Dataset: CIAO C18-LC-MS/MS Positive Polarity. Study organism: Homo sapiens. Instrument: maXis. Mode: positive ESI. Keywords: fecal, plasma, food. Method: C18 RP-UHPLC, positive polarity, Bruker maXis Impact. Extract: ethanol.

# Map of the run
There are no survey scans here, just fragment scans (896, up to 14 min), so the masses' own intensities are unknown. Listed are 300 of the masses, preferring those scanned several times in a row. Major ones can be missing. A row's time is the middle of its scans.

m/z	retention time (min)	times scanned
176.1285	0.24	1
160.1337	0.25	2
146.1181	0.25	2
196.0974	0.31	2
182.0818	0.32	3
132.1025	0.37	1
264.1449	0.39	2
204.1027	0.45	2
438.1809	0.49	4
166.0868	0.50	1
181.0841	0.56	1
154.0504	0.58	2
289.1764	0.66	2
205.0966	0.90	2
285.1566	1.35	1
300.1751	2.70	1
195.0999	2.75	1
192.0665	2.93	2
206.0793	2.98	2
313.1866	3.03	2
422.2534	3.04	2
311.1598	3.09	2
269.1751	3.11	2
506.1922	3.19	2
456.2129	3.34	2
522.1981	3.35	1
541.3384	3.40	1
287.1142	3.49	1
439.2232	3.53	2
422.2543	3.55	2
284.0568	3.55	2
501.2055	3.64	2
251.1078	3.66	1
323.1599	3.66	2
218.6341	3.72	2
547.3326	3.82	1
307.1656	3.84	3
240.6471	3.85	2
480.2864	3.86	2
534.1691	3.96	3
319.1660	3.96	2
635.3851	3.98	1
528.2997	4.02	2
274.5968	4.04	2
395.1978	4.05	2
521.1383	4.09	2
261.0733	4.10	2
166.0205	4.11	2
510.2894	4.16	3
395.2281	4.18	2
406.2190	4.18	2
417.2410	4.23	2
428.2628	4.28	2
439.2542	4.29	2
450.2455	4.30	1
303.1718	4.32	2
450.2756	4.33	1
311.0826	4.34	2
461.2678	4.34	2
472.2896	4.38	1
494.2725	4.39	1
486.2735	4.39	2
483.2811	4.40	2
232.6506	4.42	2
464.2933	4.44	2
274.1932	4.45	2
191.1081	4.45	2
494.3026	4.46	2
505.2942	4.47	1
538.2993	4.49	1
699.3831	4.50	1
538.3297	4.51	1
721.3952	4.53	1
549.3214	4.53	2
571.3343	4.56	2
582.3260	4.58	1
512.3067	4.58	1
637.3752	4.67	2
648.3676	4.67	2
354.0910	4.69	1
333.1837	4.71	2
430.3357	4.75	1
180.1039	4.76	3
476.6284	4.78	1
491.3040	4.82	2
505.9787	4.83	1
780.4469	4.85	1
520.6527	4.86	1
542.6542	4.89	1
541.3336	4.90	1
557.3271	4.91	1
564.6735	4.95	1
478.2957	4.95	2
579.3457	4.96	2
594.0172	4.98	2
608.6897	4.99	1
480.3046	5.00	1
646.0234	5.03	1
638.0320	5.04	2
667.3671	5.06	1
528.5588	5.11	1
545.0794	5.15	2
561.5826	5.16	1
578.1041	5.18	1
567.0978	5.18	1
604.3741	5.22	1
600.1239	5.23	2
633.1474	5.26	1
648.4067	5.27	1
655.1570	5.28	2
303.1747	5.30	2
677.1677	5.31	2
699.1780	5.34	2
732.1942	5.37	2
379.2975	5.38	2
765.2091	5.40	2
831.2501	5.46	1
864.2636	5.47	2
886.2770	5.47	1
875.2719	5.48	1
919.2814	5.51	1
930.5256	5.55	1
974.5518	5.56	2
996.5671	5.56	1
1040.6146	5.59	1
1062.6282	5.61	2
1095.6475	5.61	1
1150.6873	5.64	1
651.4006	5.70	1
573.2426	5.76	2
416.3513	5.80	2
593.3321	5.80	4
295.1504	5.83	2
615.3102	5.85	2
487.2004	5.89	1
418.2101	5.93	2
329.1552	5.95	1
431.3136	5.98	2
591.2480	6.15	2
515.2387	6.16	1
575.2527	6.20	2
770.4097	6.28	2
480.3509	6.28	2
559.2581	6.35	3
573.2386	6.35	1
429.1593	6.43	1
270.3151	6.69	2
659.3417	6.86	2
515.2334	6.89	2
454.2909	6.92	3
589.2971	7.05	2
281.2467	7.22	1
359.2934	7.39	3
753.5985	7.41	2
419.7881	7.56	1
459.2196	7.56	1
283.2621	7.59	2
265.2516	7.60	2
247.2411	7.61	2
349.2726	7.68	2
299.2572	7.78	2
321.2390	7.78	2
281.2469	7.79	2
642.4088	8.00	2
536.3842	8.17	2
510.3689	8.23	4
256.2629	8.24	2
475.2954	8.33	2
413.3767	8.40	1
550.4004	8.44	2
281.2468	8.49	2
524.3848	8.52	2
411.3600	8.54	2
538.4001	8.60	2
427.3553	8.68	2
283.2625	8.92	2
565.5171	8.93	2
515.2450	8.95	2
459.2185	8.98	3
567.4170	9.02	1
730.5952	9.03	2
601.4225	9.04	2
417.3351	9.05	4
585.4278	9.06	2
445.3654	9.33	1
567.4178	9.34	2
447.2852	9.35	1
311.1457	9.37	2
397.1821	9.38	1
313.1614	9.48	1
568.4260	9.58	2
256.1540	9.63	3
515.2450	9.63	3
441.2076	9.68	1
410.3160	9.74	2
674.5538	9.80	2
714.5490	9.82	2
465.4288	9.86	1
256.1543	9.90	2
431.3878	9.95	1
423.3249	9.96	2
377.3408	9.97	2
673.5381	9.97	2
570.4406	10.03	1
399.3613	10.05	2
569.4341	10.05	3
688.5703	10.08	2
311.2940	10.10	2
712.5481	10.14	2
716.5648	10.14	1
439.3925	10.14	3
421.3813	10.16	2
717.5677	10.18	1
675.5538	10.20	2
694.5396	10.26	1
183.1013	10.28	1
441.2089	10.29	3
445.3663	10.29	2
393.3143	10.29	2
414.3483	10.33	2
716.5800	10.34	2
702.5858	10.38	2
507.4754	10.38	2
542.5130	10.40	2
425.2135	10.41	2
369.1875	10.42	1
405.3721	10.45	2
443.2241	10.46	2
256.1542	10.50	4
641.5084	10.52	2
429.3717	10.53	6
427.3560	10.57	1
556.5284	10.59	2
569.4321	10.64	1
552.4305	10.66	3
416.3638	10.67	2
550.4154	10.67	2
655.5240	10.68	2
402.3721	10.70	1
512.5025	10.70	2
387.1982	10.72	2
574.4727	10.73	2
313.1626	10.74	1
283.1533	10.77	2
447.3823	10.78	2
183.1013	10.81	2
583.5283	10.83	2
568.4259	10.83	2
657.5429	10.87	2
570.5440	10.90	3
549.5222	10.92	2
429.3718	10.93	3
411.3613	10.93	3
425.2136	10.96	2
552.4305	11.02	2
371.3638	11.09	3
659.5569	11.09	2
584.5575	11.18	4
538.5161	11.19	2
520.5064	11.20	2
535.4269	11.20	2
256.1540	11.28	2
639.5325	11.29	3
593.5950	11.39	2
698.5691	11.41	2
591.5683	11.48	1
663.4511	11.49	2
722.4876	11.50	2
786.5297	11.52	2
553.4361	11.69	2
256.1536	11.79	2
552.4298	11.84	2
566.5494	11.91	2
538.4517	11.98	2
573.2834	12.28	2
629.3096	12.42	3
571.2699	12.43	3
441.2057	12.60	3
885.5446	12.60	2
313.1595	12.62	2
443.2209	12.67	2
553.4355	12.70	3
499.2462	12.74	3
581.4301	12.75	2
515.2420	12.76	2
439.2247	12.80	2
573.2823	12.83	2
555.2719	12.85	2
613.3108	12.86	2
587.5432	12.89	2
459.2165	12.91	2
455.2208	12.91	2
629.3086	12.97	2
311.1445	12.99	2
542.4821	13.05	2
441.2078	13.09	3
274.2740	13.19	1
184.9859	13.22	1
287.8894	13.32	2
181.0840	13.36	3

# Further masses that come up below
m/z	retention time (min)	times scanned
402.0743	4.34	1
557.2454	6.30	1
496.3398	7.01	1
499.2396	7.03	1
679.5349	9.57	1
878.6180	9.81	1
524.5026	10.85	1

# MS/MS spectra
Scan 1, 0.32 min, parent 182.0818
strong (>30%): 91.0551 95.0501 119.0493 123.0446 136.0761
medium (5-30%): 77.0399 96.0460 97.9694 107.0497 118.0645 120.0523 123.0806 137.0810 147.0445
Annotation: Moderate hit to Tyrosine, NC(Cc1ccc(O)cc1)C(=O)O; C9H11NO3 as [M+H]+. The formula is firmer than the structure.
Fragment ions:
  m/z 147.0445 C9H7O2+ (loss of H2O + NH3)
  m/z 136.0761 C8H10NO+ (loss of CH2O2)
  m/z 119.0493 C8H7O+ (loss of CH5NO2)
  m/z 118.0645 C8H8N+ (loss of CH2O2 + H2O)
  m/z 107.0497 C7H7O+ (loss of C2H5NO2)
  m/z 95.0501 C6H7O+ (loss of C3H5NO2)
  m/z 91.0551 C7H7+ (loss of C2H5NO3)

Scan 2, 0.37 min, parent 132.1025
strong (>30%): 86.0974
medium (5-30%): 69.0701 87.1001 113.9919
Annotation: Likely Isoleucine, CCC(C)C(N)C(=O)O or a close isomer (C6H13NO2, [M+H]+). Confidence 0.83.
Fragment ions:
  m/z 86.0974 C5H12N+ (loss of CH2O2)
  m/z 69.0701 C5H9+ (loss of CH5NO2)

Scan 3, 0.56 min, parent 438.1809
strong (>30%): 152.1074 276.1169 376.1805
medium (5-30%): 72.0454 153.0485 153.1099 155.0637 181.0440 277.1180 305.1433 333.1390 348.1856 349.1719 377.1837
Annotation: [M+H]+ of C19H27N5O5S; best candidate, uncertain: CN1CCc2nc(C(=O)NC3CC(C(=O)N(C)C)CCC3NC(=O)C(=O)O)sc2C1. Confidence 0.56.
Chance of each structure for C19H27N5O5S [M+H]+:
  CN1CCc2nc(C(=O)NC3CC(C(=O)N(C)C)CCC3NC(=O)C(=O)O)sc2C1 (56%)
  CN1CCc2nc(C(=O)NC3CCC(C(=O)N(C)C)CC3NC(=O)C(=O)O)sc2C1 (in silico) (4%)
  something else (40%)
Fragment ions:
  m/z 376.1805 C18H26N5O2S+ (loss of CH2O3)
  m/z 348.1856 C17H26N5OS+ (loss of C2H2O4)
  m/z 333.1390 C16H21N4O2S+ (loss of C3H7NO3)
  m/z 276.1169 C14H18N3OS+ (loss of C5H10N2O4)
  m/z 155.0637 C7H11N2S+
  m/z 153.0485 C7H9N2S+
  m/z 152.1074 C9H14NO+
  m/z 72.0454 C3H6NO+

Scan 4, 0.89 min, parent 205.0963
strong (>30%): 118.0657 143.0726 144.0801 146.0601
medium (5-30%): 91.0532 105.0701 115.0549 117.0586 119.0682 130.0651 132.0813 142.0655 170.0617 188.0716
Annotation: Putatively Tryptophan (C11H12N2O2, [M+H]+): NC(Cc1c[nH]c2ccccc12)C(=O)O.
Fragment ions:
  m/z 188.0716 C11H10NO2+ (loss of NH3)
  m/z 146.0601 C9H8NO+ (loss of C2H5NO)
  m/z 144.0801 C10H10N+ (loss of CH3NO2)
  m/z 143.0726 C10H9N+•
  m/z 142.0655 C10H8N+ (loss of CH5NO2)
  m/z 132.0813 C9H10N+ (piece *Cc1c[nH]c2ccccc12)
  m/z 130.0651 C9H8N+ indolylmethyl (quinolinium)
  m/z 118.0657 C8H8N+ (piece *c1c[nH]c2ccccc12)
  m/z 115.0549 C9H7+ (loss of C2H6N2O2)

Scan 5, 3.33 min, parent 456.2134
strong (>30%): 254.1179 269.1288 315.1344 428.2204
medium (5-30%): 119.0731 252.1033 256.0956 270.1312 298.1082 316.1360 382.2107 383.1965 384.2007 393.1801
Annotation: Tentatively Renieramide, CC(C)CC1NC(=O)C(N)Cc2ccc(O)c(c2)Oc2ccc(cc2)CC(C(=O)O)NC1=O or a related isomer (C24H29N3O6, [M+H]+). Confidence 0.51.
Chance of each structure for C24H29N3O6 [M+H]+:
  Renieramide, CC(C)CC1NC(=O)C(N)Cc2ccc(O)c(c2)Oc2ccc(cc2)CC(C(=O)O)NC1=O (35%)
  CCC(C)C1NC(=O)C(N)Cc2ccc(O)c(c2)Oc2ccc(cc2)CC(C(=O)O)NC1=O (in silico) (7%)
  something else (58%)
Fragment ions:
  m/z 428.2204 C23H30N3O5+ (loss of CO)
  m/z 393.1801 C23H25N2O4+ (loss of CH5NO2)
  m/z 383.1965 C22H27N2O4+ (loss of C2H3NO2)
  m/z 382.2107 C22H28N3O3+ (loss of C2H2O3)
  m/z 315.1344 C17H19N2O4+ (loss of C7H11NO2)
  m/z 298.1082 C17H16NO4+ (loss of C7H14N2O2)
  m/z 269.1288 C16H17N2O2+ (loss of C8H13NO4)
  m/z 256.0956 C15H14NO3+
  m/z 254.1179 C16H16NO2+
  m/z 252.1033 C16H14NO2+
  m/z 119.0731 C8H9N+•

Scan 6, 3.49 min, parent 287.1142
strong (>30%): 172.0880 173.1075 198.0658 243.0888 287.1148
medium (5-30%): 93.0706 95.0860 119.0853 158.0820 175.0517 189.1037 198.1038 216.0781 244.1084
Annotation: [M+H]+ of C14H14N4O3, probably 10-(2-hydroxyethyl)-7,8-dimethylbenzo[g]pteridine-2,4-dione, Cc1cc2nc3c(=O)[nH]c(=O)nc-3n(CCO)c2cc1C. Confidence 0.74.
Chance of each structure for C14H14N4O3 [M+H]+:
  10-(2-hydroxyethyl)-7,8-dimethylbenzo[g]pteridine-2,4-dione, Cc1cc2nc3c(=O)[nH]c(=O)nc-3n(CCO)c2cc1C (74%)
  something else (26%)
Fragment ions:
  m/z 287.1148 C14H15N4O3+ precursor
  m/z 244.1084 C13H14N3O2+ (loss of HNCO)
  m/z 198.1038 C12H12N3+ (loss of C2H3NO3)
  m/z 198.0658 C11H8N3O+ (loss of C3H7NO2)
  m/z 173.1075 C11H13N2+ (loss of C3H2N2O3)
  m/z 119.0853 C9H11+ (loss of C5H4N4O3)
  m/z 95.0860 C7H11+ (loss of C7H4N4O3)
  m/z 93.0706 C7H9+ (loss of C7H6N4O3)

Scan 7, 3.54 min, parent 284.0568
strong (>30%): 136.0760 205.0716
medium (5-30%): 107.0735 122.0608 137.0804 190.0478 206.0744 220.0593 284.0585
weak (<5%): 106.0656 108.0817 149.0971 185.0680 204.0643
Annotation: [M+H]+ of C10H12F3NO3S; best candidate, uncertain: Cc1c(OCC(F)(F)F)ccnc1CS(C)(=O)=O. Confidence 0.55.
Chance of each structure for C10H12F3NO3S [M+H]+:
  Cc1c(OCC(F)(F)F)ccnc1CS(C)(=O)=O (55%)
  Cc1c(OCC(F)(F)F)ccnc1CS(=O)CO (8%)
  something else (37%)
Fragment ions:
  m/z 284.0585 C10H13F3NO3S+ precursor
  m/z 205.0716 C9H10F3NO+•
  m/z 190.0478 C8H7F3NO+ (loss of C2H6O2S)

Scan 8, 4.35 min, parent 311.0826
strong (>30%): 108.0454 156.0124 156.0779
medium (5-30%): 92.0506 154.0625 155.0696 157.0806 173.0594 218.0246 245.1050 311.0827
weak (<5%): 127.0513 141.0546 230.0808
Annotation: Likely Sulfadimethoxine, COc1cc(NS(=O)(=O)c2ccc(N)cc2)nc(OC)n1 or a close isomer (C12H14N4O4S, [M+H]+). Confidence 0.76.
Chance of each structure for C12H14N4O4S [M+H]+:
  Sulfadimethoxine, COc1cc(NS(=O)(=O)c2ccc(N)cc2)nc(OC)n1 (37%)
  Sulfadoxine, COc1ncnc(NS(=O)(=O)c2ccc(N)cc2)c1OC (11%)
  sulphamoprine, COc1cc(OC)nc(NS(=O)(=O)c2ccc(N)cc2)n1 (4%)
  something else (48%)
Fragment ions:
  m/z 311.0827 C12H15N4O4S+ precursor
  m/z 156.0124 C6H6NO2S+ (loss of C6H9N3O2)
  m/z 155.0696 C8H11O3+ (loss of C4H4N4OS)
  m/z 154.0625 C8H10O3+•
  m/z 141.0546 C7H9O3+ (loss of C5H6N4OS)
  m/z 108.0454 C6H6NO+

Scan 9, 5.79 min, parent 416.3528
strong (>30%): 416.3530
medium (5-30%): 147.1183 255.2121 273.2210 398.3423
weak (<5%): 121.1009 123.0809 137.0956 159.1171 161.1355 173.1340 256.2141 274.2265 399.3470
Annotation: Level 3: C27H45NO2 | [M+H]+ | Tomatidine or isomer | CC1CCC2(NC1)OC1CC3C4CCC5CC(O)CCC5(C)C4CCC3(C)C1C2C.
Fragment ions:
  m/z 416.3530 C27H46NO2+ precursor
  m/z 398.3423 C27H44NO+ (loss of H2O)
  m/z 273.2210 C19H29O+ (loss of C8H17NO)
  m/z 255.2121 C19H27+ (loss of C8H19NO2)
  m/z 159.1171 C12H15+

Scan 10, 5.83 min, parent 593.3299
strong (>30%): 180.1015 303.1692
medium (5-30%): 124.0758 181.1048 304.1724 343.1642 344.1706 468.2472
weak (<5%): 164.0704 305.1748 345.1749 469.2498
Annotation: [M+H]+ of C33H44N4O6; best candidate, uncertain: Urobilinogen, CCC1=C(C)C(Cc2[nH]c(Cc3[nH]c(CC4NC(=O)C(C)=C4CC)c(C)c3CCC(=O)O)c(CCC(=O)O)c2C)NC1=O. Confidence 0.69. Likely class: Tetrapyrroles and derivatives.
Chance of each structure for C33H44N4O6 [M+H]+:
  Urobilinogen, CCC1=C(C)C(Cc2[nH]c(Cc3[nH]c(CC4NC(=O)C(C)=C4CC)c(C)c3CCC(=O)O)c(CCC(=O)O)c2C)NC1=O (69%)
  CCC1=C(C)C(Cc2[nH]c(Cc3[nH]c(CC4NC(=O)C(CC)=C4C)c(C)c3CCC(=O)O)c(CCC(=O)O)c2C)NC1=O (6%)
  something else (25%)
Fragment ions:
  m/z 468.2472 C26H34N3O5+ (loss of C7H11NO)
  m/z 343.1642 C19H23N2O4+
  m/z 303.1692 C17H23N2O3+
  m/z 180.1015 C10H14NO2+
  m/z 124.0758 C7H10NO+

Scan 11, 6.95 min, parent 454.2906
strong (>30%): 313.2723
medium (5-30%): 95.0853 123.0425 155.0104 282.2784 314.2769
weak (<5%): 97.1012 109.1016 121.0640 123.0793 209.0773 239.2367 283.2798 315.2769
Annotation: LPE 16:0, C21H44NO7P, [M+H]+; lysophosphatidylethanolamine by its class-specific fragments.
Fragment ions:
  m/z 313.2723 C19H37O3+ (loss of C2H8NO4P)
  m/z 282.2784 C18H36NO+ (loss of C3H9O6P)
  m/z 239.2367 C16H31O+
  m/z 155.0104 C3H8O5P+
  m/z 121.0640 C8H9O+
  m/z 95.0853 C7H11+

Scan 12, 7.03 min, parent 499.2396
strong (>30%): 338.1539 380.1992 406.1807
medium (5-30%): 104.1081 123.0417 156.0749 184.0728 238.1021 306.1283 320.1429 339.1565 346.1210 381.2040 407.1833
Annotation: [M+H]+ of C31H31FN2O3, probably CC(C)c1c(C(=O)Nc2ccccc2)c(-c2ccccc2)c(-c2ccc(F)cc2)n1CCCCC(=O)O. Confidence 0.72. Likely class: Pyrroles.
Chance of each structure for C31H31FN2O3 [M+H]+:
  CC(C)c1c(C(=O)Nc2ccccc2)c(-c2ccccc2)c(-c2ccc(F)cc2)n1CCCCC(=O)O (72%)
  something else (28%)
Fragment ions:
  m/z 380.1992 C27H26NO+ (loss of C4H6FNO2)
  m/z 238.1021 C16H13FN+

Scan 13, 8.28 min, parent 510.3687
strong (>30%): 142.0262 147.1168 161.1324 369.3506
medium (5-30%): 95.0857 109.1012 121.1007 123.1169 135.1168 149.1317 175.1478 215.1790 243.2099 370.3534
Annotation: [M+H]+ of C29H52NO4P; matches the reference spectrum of CC(C)CCCC(C)C1CCC2C3CC=C4CC(OP(=O)(O)OCCN)CCC4(C)C3CCC12C.
Fragment ions:
  m/z 369.3506 C27H45+ (piece *C1CCC2(C)C(=CCC3C2CCC2(C)C(C(C)CCCC(C)C)CCC32)C1)
  m/z 243.2099 C18H27+
  m/z 215.1790 C16H23+
  m/z 175.1478 C13H19+
  m/z 161.1324 C12H17+
  m/z 149.1317 C11H17+
  m/z 147.1168 C11H15+
  m/z 142.0262 C2H9NO4P+
  m/z 135.1168 C10H15+
  m/z 123.1169 C9H15+
  m/z 121.1007 C9H13+
  m/z 109.1012 C8H13+
  m/z 95.0857 C7H11+

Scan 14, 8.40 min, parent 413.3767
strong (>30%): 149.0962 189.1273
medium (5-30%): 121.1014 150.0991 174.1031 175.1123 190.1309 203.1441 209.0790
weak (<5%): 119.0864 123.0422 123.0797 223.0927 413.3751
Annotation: Tentatively alpha-Tocopherol, Cc1c(C)c2c(c(C)c1O)CCC(C)(CCCC(C)CCCC(C)CCCC(C)C)O2 or a related isomer (C29H50O2, [M+H-H2O]+). This spectrum alone may not be enough to confirm it. Confidence 0.53.
Fragment ions:
  m/z 413.3751 C29H49O+ precursor
  m/z 203.1441 C14H19O+
  m/z 189.1273 C13H17O+
  m/z 175.1123 C12H15O+
  m/z 149.0962 C10H13O+
  m/z 121.1014 C9H13+

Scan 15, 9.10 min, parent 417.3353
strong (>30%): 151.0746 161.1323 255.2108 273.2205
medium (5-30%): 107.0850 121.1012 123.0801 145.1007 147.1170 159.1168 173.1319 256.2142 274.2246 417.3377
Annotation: [M+H]+ of C27H44O3. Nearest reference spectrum Tigogenin, CC1CCC2(OC1)OC1CC3C4CCC5CC(O)CCC5(C)C4CCC3(C)C1C2C; the fit is partial, so an isomer is as likely.
Fragment ions:
  m/z 417.3377 C27H45O3+ precursor
  m/z 273.2205 C19H29O+ (loss of C8H16O2)
  m/z 255.2108 C19H27+ (loss of C8H18O3)
  m/z 173.1319 C13H17+
  m/z 161.1323 C12H17+
  m/z 159.1168 C12H15+
  m/z 147.1170 C11H15+
  m/z 145.1007 C11H13+
  m/z 121.1012 C9H13+

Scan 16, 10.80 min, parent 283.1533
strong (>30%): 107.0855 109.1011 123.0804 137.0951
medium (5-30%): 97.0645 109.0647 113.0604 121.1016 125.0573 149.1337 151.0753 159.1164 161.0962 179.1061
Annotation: [M+H]+ of C15H22O5, probably artemisinin, CC1CCC2C(C)C(=O)OC3OC4(C)CCC1C32OO4. Confidence 0.72.
Chance of each structure for C15H22O5 [M+H]+:
  artemisinin, CC1CCC2C(C)C(=O)OC3OC4(C)CCC1C32OO4 (72%)
  CC1CCC2CC(=O)OC3(C)OC4(C)CCC1C23OO4 (5%)
  CC1CCC23OOC(C)(O2)C2OC3(C1)C(C)C(=O)C2C (4%)
  CC1COC2OC3(C)CCC4C(C)C(=O)CC1C24OO3 (3%)
  something else (16%)
Fragment ions:
  m/z 179.1061 C11H15O2+ (loss of C4H8O3)
  m/z 161.0962 C11H13O+ (loss of C4H10O4)
  m/z 159.1164 C12H15+ (loss of C3H8O5)
  m/z 151.0753 C9H11O2+ (loss of C6H12O3)
  m/z 137.0951 C9H13O+ (loss of C6H10O4)
  m/z 121.1016 C9H13+ (loss of C6H10O5)
  m/z 113.0604 C6H9O2+ (loss of C9H14O3)
  m/z 109.1011 C8H13+ (loss of C7H10O5)
  m/z 109.0647 C7H9O+ (loss of C8H14O4)
  m/z 107.0855 C8H11+ (loss of C7H12O5)
  m/z 97.0645 C6H9O+ (loss of C9H14O4)

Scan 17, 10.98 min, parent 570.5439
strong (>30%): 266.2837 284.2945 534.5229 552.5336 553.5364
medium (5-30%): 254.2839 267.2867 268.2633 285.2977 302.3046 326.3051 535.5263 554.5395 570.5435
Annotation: A weak lead: Cer 35:0;O3, C35H71NO4, [M+H]+. Confidence 0.52.
Fragment ions:
  m/z 570.5435 C35H72NO4+ precursor
  m/z 552.5336 C35H70NO3+ (loss of H2O)
  m/z 534.5229 C35H68NO2+ (loss of 2 H2O)
  m/z 326.3051 C20H40NO2+
  m/z 302.3046 C18H40NO2+
  m/z 284.2945 C18H38NO+
  m/z 268.2633 C17H34NO+
  m/z 266.2837 C18H36N+
  m/z 254.2839 C17H36N+

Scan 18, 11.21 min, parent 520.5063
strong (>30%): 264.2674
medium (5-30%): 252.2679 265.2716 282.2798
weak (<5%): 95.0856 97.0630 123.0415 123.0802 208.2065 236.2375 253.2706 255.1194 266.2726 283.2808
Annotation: The fragments point to ceramide: Cer 18:1;O2/16:0, C34H67NO3, [M+H-H2O]+.
Fragment ions:
  m/z 282.2798 C18H36NO+
  m/z 264.2674 C18H34N+
  m/z 252.2679 C17H34N+
  m/z 236.2375 C16H30N+

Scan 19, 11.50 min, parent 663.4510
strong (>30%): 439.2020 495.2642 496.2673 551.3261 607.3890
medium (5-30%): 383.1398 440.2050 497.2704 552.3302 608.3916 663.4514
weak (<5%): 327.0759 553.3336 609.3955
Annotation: Tris(2,4-di-tert-butylphenyl)phosphate, C42H63O4P, [M+H]+, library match (level 2). SMILES CC(C)(C)c1ccc(OP(=O)(Oc2ccc(C(C)(C)C)cc2C(C)(C)C)Oc2ccc(C(C)(C)C)cc2C(C)(C)C)c(C(C)(C)C)c1.
Fragment ions:
  m/z 663.4514 C42H64O4P+ precursor
  m/z 607.3890 C38H56O4P+ (loss of C4H8)
  m/z 551.3261 C34H48O4P+ (loss of C8H16)
  m/z 495.2642 C30H40O4P+ (loss of C12H24)
  m/z 439.2020 C26H32O4P+
  m/z 383.1398 C22H24O4P+

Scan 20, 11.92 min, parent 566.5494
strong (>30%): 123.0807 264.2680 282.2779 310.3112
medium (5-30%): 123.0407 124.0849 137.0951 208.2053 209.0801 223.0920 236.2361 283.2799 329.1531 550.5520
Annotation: Level 3: Cer 18:1;O2/18:0 | C36H71NO3 | [M+H]+.
Fragment ions:
  m/z 310.3112 C20H40NO+
  m/z 282.2779 C18H36NO+
  m/z 264.2680 C18H34N+
  m/z 236.2361 C16H30N+
  m/z 208.2053 C14H26N+
  m/z 137.0951 C9H13O+

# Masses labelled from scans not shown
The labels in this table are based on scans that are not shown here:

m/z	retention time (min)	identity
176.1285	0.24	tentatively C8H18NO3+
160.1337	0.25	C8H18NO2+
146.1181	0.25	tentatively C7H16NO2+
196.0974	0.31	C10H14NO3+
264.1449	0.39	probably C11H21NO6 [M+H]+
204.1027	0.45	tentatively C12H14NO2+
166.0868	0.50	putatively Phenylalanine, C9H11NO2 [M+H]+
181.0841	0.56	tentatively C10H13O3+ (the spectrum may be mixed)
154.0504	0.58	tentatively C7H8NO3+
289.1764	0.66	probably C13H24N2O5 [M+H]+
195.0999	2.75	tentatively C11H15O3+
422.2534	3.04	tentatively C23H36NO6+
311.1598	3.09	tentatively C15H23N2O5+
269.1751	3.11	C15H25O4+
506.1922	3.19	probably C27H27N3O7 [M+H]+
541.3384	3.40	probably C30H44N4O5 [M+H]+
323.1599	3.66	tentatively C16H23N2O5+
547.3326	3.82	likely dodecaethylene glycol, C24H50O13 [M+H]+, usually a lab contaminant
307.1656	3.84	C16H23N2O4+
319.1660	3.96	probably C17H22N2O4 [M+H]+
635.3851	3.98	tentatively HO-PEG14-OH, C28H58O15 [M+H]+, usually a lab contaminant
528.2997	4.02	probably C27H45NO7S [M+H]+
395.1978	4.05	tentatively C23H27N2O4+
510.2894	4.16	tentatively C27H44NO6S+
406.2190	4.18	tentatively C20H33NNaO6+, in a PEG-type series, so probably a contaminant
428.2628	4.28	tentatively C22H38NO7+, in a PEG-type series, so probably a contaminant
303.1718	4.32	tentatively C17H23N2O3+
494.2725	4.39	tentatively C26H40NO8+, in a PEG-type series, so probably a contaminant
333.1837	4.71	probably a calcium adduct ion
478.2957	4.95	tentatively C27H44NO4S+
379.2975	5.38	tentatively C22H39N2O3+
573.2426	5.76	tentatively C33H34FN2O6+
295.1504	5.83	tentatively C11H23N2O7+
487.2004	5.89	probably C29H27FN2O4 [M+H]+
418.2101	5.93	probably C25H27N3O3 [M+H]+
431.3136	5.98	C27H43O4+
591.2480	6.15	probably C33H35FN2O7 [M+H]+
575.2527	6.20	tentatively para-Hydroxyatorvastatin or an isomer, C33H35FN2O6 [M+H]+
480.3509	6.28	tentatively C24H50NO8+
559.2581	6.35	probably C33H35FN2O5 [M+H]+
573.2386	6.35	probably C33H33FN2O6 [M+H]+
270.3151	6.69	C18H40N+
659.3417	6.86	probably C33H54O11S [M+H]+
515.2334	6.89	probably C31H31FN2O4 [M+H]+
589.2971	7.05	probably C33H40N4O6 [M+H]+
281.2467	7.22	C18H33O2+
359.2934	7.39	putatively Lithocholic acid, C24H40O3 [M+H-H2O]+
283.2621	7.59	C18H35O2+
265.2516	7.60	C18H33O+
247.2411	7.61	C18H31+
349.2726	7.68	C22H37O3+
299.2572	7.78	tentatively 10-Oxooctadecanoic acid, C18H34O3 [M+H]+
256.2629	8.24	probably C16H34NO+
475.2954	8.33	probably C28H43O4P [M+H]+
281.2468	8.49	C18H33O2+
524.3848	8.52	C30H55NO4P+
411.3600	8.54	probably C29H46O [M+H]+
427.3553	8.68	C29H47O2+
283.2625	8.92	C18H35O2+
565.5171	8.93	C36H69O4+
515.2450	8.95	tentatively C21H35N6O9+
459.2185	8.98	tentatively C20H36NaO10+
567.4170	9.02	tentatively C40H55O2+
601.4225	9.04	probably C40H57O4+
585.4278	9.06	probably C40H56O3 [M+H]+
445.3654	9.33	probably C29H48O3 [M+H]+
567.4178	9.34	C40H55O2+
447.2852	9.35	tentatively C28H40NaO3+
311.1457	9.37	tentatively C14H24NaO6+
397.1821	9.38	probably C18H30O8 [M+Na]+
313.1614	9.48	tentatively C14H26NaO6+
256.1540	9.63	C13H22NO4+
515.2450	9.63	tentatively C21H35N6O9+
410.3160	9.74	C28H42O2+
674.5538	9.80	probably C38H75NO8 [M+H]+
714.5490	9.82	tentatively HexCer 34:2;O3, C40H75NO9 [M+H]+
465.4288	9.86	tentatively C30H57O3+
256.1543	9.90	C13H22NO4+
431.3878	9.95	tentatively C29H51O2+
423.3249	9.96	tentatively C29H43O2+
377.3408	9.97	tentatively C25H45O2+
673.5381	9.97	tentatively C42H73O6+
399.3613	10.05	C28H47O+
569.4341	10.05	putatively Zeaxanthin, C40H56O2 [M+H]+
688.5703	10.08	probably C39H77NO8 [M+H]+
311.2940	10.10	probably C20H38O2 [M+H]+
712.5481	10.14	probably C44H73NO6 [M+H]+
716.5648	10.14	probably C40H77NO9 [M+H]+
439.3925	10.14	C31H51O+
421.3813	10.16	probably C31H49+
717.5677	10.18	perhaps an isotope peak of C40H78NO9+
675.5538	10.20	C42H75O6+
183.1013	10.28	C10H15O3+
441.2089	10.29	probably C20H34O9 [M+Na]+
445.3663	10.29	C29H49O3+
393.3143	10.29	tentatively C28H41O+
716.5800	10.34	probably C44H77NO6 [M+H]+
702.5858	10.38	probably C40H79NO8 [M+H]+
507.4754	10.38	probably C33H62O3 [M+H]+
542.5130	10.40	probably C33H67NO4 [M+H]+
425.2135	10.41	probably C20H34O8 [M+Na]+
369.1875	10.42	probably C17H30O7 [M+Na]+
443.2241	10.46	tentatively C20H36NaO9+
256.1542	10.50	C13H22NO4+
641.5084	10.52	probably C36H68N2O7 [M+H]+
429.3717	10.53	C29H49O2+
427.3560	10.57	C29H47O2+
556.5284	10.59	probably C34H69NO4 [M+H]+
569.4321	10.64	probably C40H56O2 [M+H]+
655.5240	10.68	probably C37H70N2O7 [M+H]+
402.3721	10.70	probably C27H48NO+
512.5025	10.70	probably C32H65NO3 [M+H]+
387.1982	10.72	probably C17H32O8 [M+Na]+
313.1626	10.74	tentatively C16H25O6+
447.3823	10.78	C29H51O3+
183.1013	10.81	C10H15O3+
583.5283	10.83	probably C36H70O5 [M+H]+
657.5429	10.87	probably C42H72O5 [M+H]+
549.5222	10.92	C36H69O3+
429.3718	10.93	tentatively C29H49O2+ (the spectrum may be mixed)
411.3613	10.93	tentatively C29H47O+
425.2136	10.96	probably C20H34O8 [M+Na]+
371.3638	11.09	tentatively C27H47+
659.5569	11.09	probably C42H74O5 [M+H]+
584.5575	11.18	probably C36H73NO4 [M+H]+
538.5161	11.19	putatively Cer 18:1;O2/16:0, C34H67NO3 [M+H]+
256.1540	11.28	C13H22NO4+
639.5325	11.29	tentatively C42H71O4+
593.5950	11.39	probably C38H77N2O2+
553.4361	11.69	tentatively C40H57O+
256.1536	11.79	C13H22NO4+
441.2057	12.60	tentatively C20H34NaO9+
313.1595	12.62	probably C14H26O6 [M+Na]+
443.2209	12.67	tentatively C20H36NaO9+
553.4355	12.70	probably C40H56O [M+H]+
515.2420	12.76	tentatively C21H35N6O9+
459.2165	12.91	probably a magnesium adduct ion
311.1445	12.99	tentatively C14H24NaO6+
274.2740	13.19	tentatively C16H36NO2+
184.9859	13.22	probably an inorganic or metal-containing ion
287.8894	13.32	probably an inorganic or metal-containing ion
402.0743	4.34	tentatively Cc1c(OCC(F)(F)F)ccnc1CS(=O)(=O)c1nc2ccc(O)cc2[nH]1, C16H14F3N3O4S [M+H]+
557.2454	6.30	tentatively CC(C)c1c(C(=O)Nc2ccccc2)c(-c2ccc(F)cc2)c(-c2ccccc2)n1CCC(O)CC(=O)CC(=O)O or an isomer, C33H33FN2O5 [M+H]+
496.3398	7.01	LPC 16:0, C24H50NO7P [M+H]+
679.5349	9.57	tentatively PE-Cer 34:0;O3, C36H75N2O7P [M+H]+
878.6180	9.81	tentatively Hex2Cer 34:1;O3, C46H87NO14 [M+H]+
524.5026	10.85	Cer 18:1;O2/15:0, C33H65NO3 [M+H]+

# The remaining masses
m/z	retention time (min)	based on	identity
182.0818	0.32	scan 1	tentatively Tyrosine or an isomer, C9H11NO3 [M+H]+
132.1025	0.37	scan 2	likely Isoleucine or an isomer, C6H13NO2 [M+H]+
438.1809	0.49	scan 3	tentatively CN1CCc2nc(C(=O)NC3CC(C(=O)N(C)C)CCC3NC(=O)C(=O)O)sc2C1, C19H27N5O5S [M+H]+
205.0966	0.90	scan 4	putatively Tryptophan, C11H12N2O2 [M+H]+
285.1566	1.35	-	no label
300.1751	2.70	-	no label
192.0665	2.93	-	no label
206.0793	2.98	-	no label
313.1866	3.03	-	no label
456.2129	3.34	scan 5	tentatively Renieramide or an isomer, C24H29N3O6 [M+H]+
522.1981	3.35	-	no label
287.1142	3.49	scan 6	likely 10-(2-hydroxyethyl)-7,8-dimethylbenzo[g]pteridine-2,4-dione, C14H14N4O3 [M+H]+
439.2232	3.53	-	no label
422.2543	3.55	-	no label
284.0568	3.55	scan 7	tentatively Cc1c(OCC(F)(F)F)ccnc1CS(C)(=O)=O, C10H12F3NO3S [M+H]+
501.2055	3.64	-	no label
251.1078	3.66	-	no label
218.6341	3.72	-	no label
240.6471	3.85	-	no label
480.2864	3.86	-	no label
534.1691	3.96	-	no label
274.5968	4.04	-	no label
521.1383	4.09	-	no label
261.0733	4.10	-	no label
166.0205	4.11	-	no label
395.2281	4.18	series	likely a PEG-type polymer or detergent, one of a series with steps of C2H4O
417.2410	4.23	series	likely a PEG-type polymer or detergent, one of a series with steps of C2H4O
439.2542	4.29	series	likely a PEG-type polymer or detergent, one of a series with steps of C2H4O
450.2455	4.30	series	likely a PEG-type polymer or detergent, one of a series with steps of C2H4O
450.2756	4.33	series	likely a PEG-type polymer or detergent, one of a series with steps of C2H4O
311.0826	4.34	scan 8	likely Sulfadimethoxine or an isomer, C12H14N4O4S [M+H]+, often an added standard
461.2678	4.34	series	likely a PEG-type polymer or detergent, one of a series with steps of C2H4O
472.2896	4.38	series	likely a PEG-type polymer or detergent, one of a series with steps of C2H4O
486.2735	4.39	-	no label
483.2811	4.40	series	likely a PEG-type polymer or detergent, one of a series with steps of C2H4O
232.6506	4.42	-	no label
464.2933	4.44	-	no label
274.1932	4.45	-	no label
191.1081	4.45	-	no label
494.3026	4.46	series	likely a PEG-type polymer or detergent, one of a series with steps of C2H4O
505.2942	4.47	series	likely a PEG-type polymer or detergent, one of a series with steps of C2H4O
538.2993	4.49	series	likely a PEG-type polymer or detergent, one of a series with steps of C2H4O
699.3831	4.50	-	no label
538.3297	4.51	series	likely a PEG-type polymer or detergent, one of a series with steps of C2H4O
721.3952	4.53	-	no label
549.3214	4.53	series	likely a PEG-type polymer or detergent, one of a series with steps of C2H4O
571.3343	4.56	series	likely a PEG-type polymer or detergent, one of a series with steps of C2H4O
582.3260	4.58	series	likely a PEG-type polymer or detergent, one of a series with steps of C2H4O
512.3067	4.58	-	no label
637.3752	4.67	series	likely a PEG-type polymer or detergent, one of a series with steps of C2H4O
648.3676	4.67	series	likely a PEG-type polymer or detergent, one of a series with steps of C2H4O
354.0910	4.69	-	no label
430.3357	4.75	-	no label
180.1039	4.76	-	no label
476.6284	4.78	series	likely a PEG-type polymer or detergent, one of a series with steps of C2H4O
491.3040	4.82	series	likely a PEG-type polymer or detergent, one of a series with steps of C2H4O
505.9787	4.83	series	likely a PEG-type polymer or detergent, one of a series with steps of C2H4O
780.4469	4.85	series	likely a PEG-type polymer or detergent, one of a series with steps of C2H4O
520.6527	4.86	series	likely a PEG-type polymer or detergent, one of a series with steps of C2H4O
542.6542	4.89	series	likely a PEG-type polymer or detergent, one of a series with steps of C2H4O
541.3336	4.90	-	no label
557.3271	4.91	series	likely a PEG-type polymer or detergent, one of a series with steps of C2H4O
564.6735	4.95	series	likely a PEG-type polymer or detergent, one of a series with steps of C2H4O
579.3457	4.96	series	likely a PEG-type polymer or detergent, one of a series with steps of C2H4O
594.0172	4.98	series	likely a PEG-type polymer or detergent, one of a series with steps of C2H4O
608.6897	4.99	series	likely a PEG-type polymer or detergent, one of a series with steps of C2H4O
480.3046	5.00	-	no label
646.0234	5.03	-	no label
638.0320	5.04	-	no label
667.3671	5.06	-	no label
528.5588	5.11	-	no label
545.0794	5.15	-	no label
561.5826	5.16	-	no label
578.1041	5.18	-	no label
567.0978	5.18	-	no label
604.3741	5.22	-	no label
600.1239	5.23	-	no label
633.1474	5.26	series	likely a PEG-type polymer or detergent, one of a series with steps of C2H4O
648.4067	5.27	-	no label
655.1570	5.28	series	likely a PEG-type polymer or detergent, one of a series with steps of C2H4O
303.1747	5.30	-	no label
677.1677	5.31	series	likely a PEG-type polymer or detergent, one of a series with steps of C2H4O
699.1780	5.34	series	likely a PEG-type polymer or detergent, one of a series with steps of C2H4O
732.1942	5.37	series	likely a PEG-type polymer or detergent, one of a series with steps of C2H4O
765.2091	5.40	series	likely a PEG-type polymer or detergent, one of a series with steps of C2H4O
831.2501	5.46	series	likely a PEG-type polymer or detergent, one of a series with steps of C2H4O
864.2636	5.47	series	likely a PEG-type polymer or detergent, one of a series with steps of C2H4O
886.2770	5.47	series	likely a PEG-type polymer or detergent, one of a series with steps of C2H4O
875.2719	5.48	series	likely a PEG-type polymer or detergent, one of a series with steps of C2H4O
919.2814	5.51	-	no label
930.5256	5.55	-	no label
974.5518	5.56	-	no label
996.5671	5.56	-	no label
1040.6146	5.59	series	likely a PEG-type polymer or detergent, one of a series with steps of C2H4O
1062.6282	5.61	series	likely a PEG-type polymer or detergent, one of a series with steps of C2H4O
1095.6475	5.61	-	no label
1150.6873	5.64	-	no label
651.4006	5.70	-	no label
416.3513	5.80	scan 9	tentatively Tomatidine or an isomer, C27H45NO2 [M+H]+
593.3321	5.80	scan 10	tentatively Urobilinogen, C33H44N4O6 [M+H]+
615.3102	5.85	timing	probably [M+Na]+ of the molecule that gives 593.3321 (tentatively Urobilinogen)
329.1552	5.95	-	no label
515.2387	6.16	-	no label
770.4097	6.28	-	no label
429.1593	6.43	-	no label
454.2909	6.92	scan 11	LPE 16:0, C21H44NO7P [M+H]+
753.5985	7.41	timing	probably [2M+H]+ of the molecule that gives 359.2934 (putatively Lithocholic acid)
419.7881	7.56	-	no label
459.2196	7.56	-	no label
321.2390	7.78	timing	probably [M+Na]+ of the molecule that gives 299.2572 (tentatively 10-Oxooctadecanoic acid)
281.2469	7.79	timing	probably [M+H-H2O]+ of the molecule that gives 299.2572 (tentatively 10-Oxooctadecanoic acid)
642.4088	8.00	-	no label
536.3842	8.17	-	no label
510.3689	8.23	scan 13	putatively CC(C)CCCC(C)C1CCC2C3CC=C4CC(OP(=O)(O)OCCN)CCC4(C)C3CCC12C, C29H52NO4P [M+H]+
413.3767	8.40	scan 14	tentatively alpha-Tocopherol or an isomer, C29H50O2 [M+H-H2O]+
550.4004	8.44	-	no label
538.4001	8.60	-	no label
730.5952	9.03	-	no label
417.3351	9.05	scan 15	tentatively Tigogenin or an isomer, C27H44O3 [M+H]+
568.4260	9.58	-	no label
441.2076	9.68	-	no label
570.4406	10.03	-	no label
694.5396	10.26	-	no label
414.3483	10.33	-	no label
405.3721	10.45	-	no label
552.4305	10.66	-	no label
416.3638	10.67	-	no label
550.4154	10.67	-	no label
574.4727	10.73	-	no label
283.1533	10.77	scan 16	likely artemisinin, C15H22O5 [M+H]+
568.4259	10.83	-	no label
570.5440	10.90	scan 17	tentatively Cer 35:0;O3, C35H71NO4 [M+H]+
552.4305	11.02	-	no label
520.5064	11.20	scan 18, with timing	probably [M+H-H2O]+ of the molecule that gives 538.5161 (putatively Cer 18:1;O2/16:0)
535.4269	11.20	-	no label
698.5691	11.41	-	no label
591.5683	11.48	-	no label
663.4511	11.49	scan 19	putatively Tris(2,4-di-tert-butylphenyl)phosphate, C42H63O4P [M+H]+, usually a lab contaminant
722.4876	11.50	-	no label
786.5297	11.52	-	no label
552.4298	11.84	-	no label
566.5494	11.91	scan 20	Cer 18:1;O2/18:0, C36H71NO3 [M+H]+
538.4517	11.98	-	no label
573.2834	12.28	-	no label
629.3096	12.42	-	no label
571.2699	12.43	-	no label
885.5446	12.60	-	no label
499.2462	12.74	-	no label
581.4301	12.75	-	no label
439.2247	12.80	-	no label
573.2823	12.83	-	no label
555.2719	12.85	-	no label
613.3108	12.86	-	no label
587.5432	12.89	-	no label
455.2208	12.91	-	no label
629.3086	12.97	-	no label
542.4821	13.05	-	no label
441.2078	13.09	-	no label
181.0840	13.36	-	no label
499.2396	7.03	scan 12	likely CC(C)c1c(C(=O)Nc2ccccc2)c(-c2ccccc2)c(-c2ccc(F)cc2)n1CCCCC(=O)O, C31H31FN2O3 [M+H]+

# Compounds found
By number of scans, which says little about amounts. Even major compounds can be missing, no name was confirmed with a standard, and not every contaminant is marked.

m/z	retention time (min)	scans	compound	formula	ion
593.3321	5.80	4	tentatively Urobilinogen	C33H44N4O6	[M+H]+
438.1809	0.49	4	tentatively CN1CCc2nc(C(=O)NC3CC(C(=O)N(C)C)CCC3NC(=O)C(=O)O)sc2C1	C19H27N5O5S	[M+H]+
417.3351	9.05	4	tentatively Tigogenin or an isomer	C27H44O3	[M+H]+
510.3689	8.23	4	putatively CC(C)CCCC(C)C1CCC2C3CC=C4CC(OP(=O)(O)OCCN)CCC4(C)C3CCC12C	C29H52NO4P	[M+H]+
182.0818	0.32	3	tentatively Tyrosine or an isomer	C9H11NO3	[M+H]+
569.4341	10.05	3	putatively Zeaxanthin	C40H56O2	[M+H]+
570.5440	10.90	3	tentatively Cer 35:0;O3	C35H71NO4	[M+H]+
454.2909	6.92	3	LPE 16:0	C21H44NO7P	[M+H]+
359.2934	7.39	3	putatively Lithocholic acid	C24H40O3	[M+H-H2O]+
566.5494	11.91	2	Cer 18:1;O2/18:0	C36H71NO3	[M+H]+
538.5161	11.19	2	putatively Cer 18:1;O2/16:0	C34H67NO3	[M+H]+
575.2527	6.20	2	tentatively para-Hydroxyatorvastatin or an isomer	C33H35FN2O6	[M+H]+
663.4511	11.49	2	putatively Tris(2,4-di-tert-butylphenyl)phosphate, usually a lab contaminant	C42H63O4P	[M+H]+
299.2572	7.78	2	tentatively 10-Oxooctadecanoic acid	C18H34O3	[M+H]+
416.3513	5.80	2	tentatively Tomatidine or an isomer	C27H45NO2	[M+H]+
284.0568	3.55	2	tentatively Cc1c(OCC(F)(F)F)ccnc1CS(C)(=O)=O	C10H12F3NO3S	[M+H]+
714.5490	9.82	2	tentatively HexCer 34:2;O3	C40H75NO9	[M+H]+
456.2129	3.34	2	tentatively Renieramide or an isomer	C24H29N3O6	[M+H]+
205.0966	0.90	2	putatively Tryptophan	C11H12N2O2	[M+H]+
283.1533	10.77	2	likely artemisinin	C15H22O5	[M+H]+
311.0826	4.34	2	likely Sulfadimethoxine or an isomer, often an added standard	C12H14N4O4S	[M+H]+
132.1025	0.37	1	likely Isoleucine or an isomer	C6H13NO2	[M+H]+
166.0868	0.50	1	putatively Phenylalanine	C9H11NO2	[M+H]+
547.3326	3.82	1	likely dodecaethylene glycol, usually a lab contaminant	C24H50O13	[M+H]+
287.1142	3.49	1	likely 10-(2-hydroxyethyl)-7,8-dimethylbenzo[g]pteridine-2,4-dione	C14H14N4O3	[M+H]+
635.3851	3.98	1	tentatively HO-PEG14-OH, usually a lab contaminant	C28H58O15	[M+H]+
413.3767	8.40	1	tentatively alpha-Tocopherol or an isomer	C29H50O2	[M+H-H2O]+
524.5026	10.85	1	Cer 18:1;O2/15:0	C33H65NO3	[M+H]+
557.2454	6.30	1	tentatively CC(C)c1c(C(=O)Nc2ccccc2)c(-c2ccc(F)cc2)c(-c2ccccc2)n1CCC(O)CC(=O)CC(=O)O or an isomer	C33H33FN2O5	[M+H]+
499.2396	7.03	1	likely CC(C)c1c(C(=O)Nc2ccccc2)c(-c2ccccc2)c(-c2ccc(F)cc2)n1CCCCC(=O)O	C31H31FN2O3	[M+H]+
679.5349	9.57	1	tentatively PE-Cer 34:0;O3	C36H75N2O7P	[M+H]+
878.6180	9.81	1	tentatively Hex2Cer 34:1;O3	C46H87NO14	[M+H]+
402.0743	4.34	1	tentatively Cc1c(OCC(F)(F)F)ccnc1CS(=O)(=O)c1nc2ccc(O)cc2[nH]1	C16H14F3N3O4S	[M+H]+
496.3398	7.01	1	LPC 16:0	C24H50NO7P	[M+H]+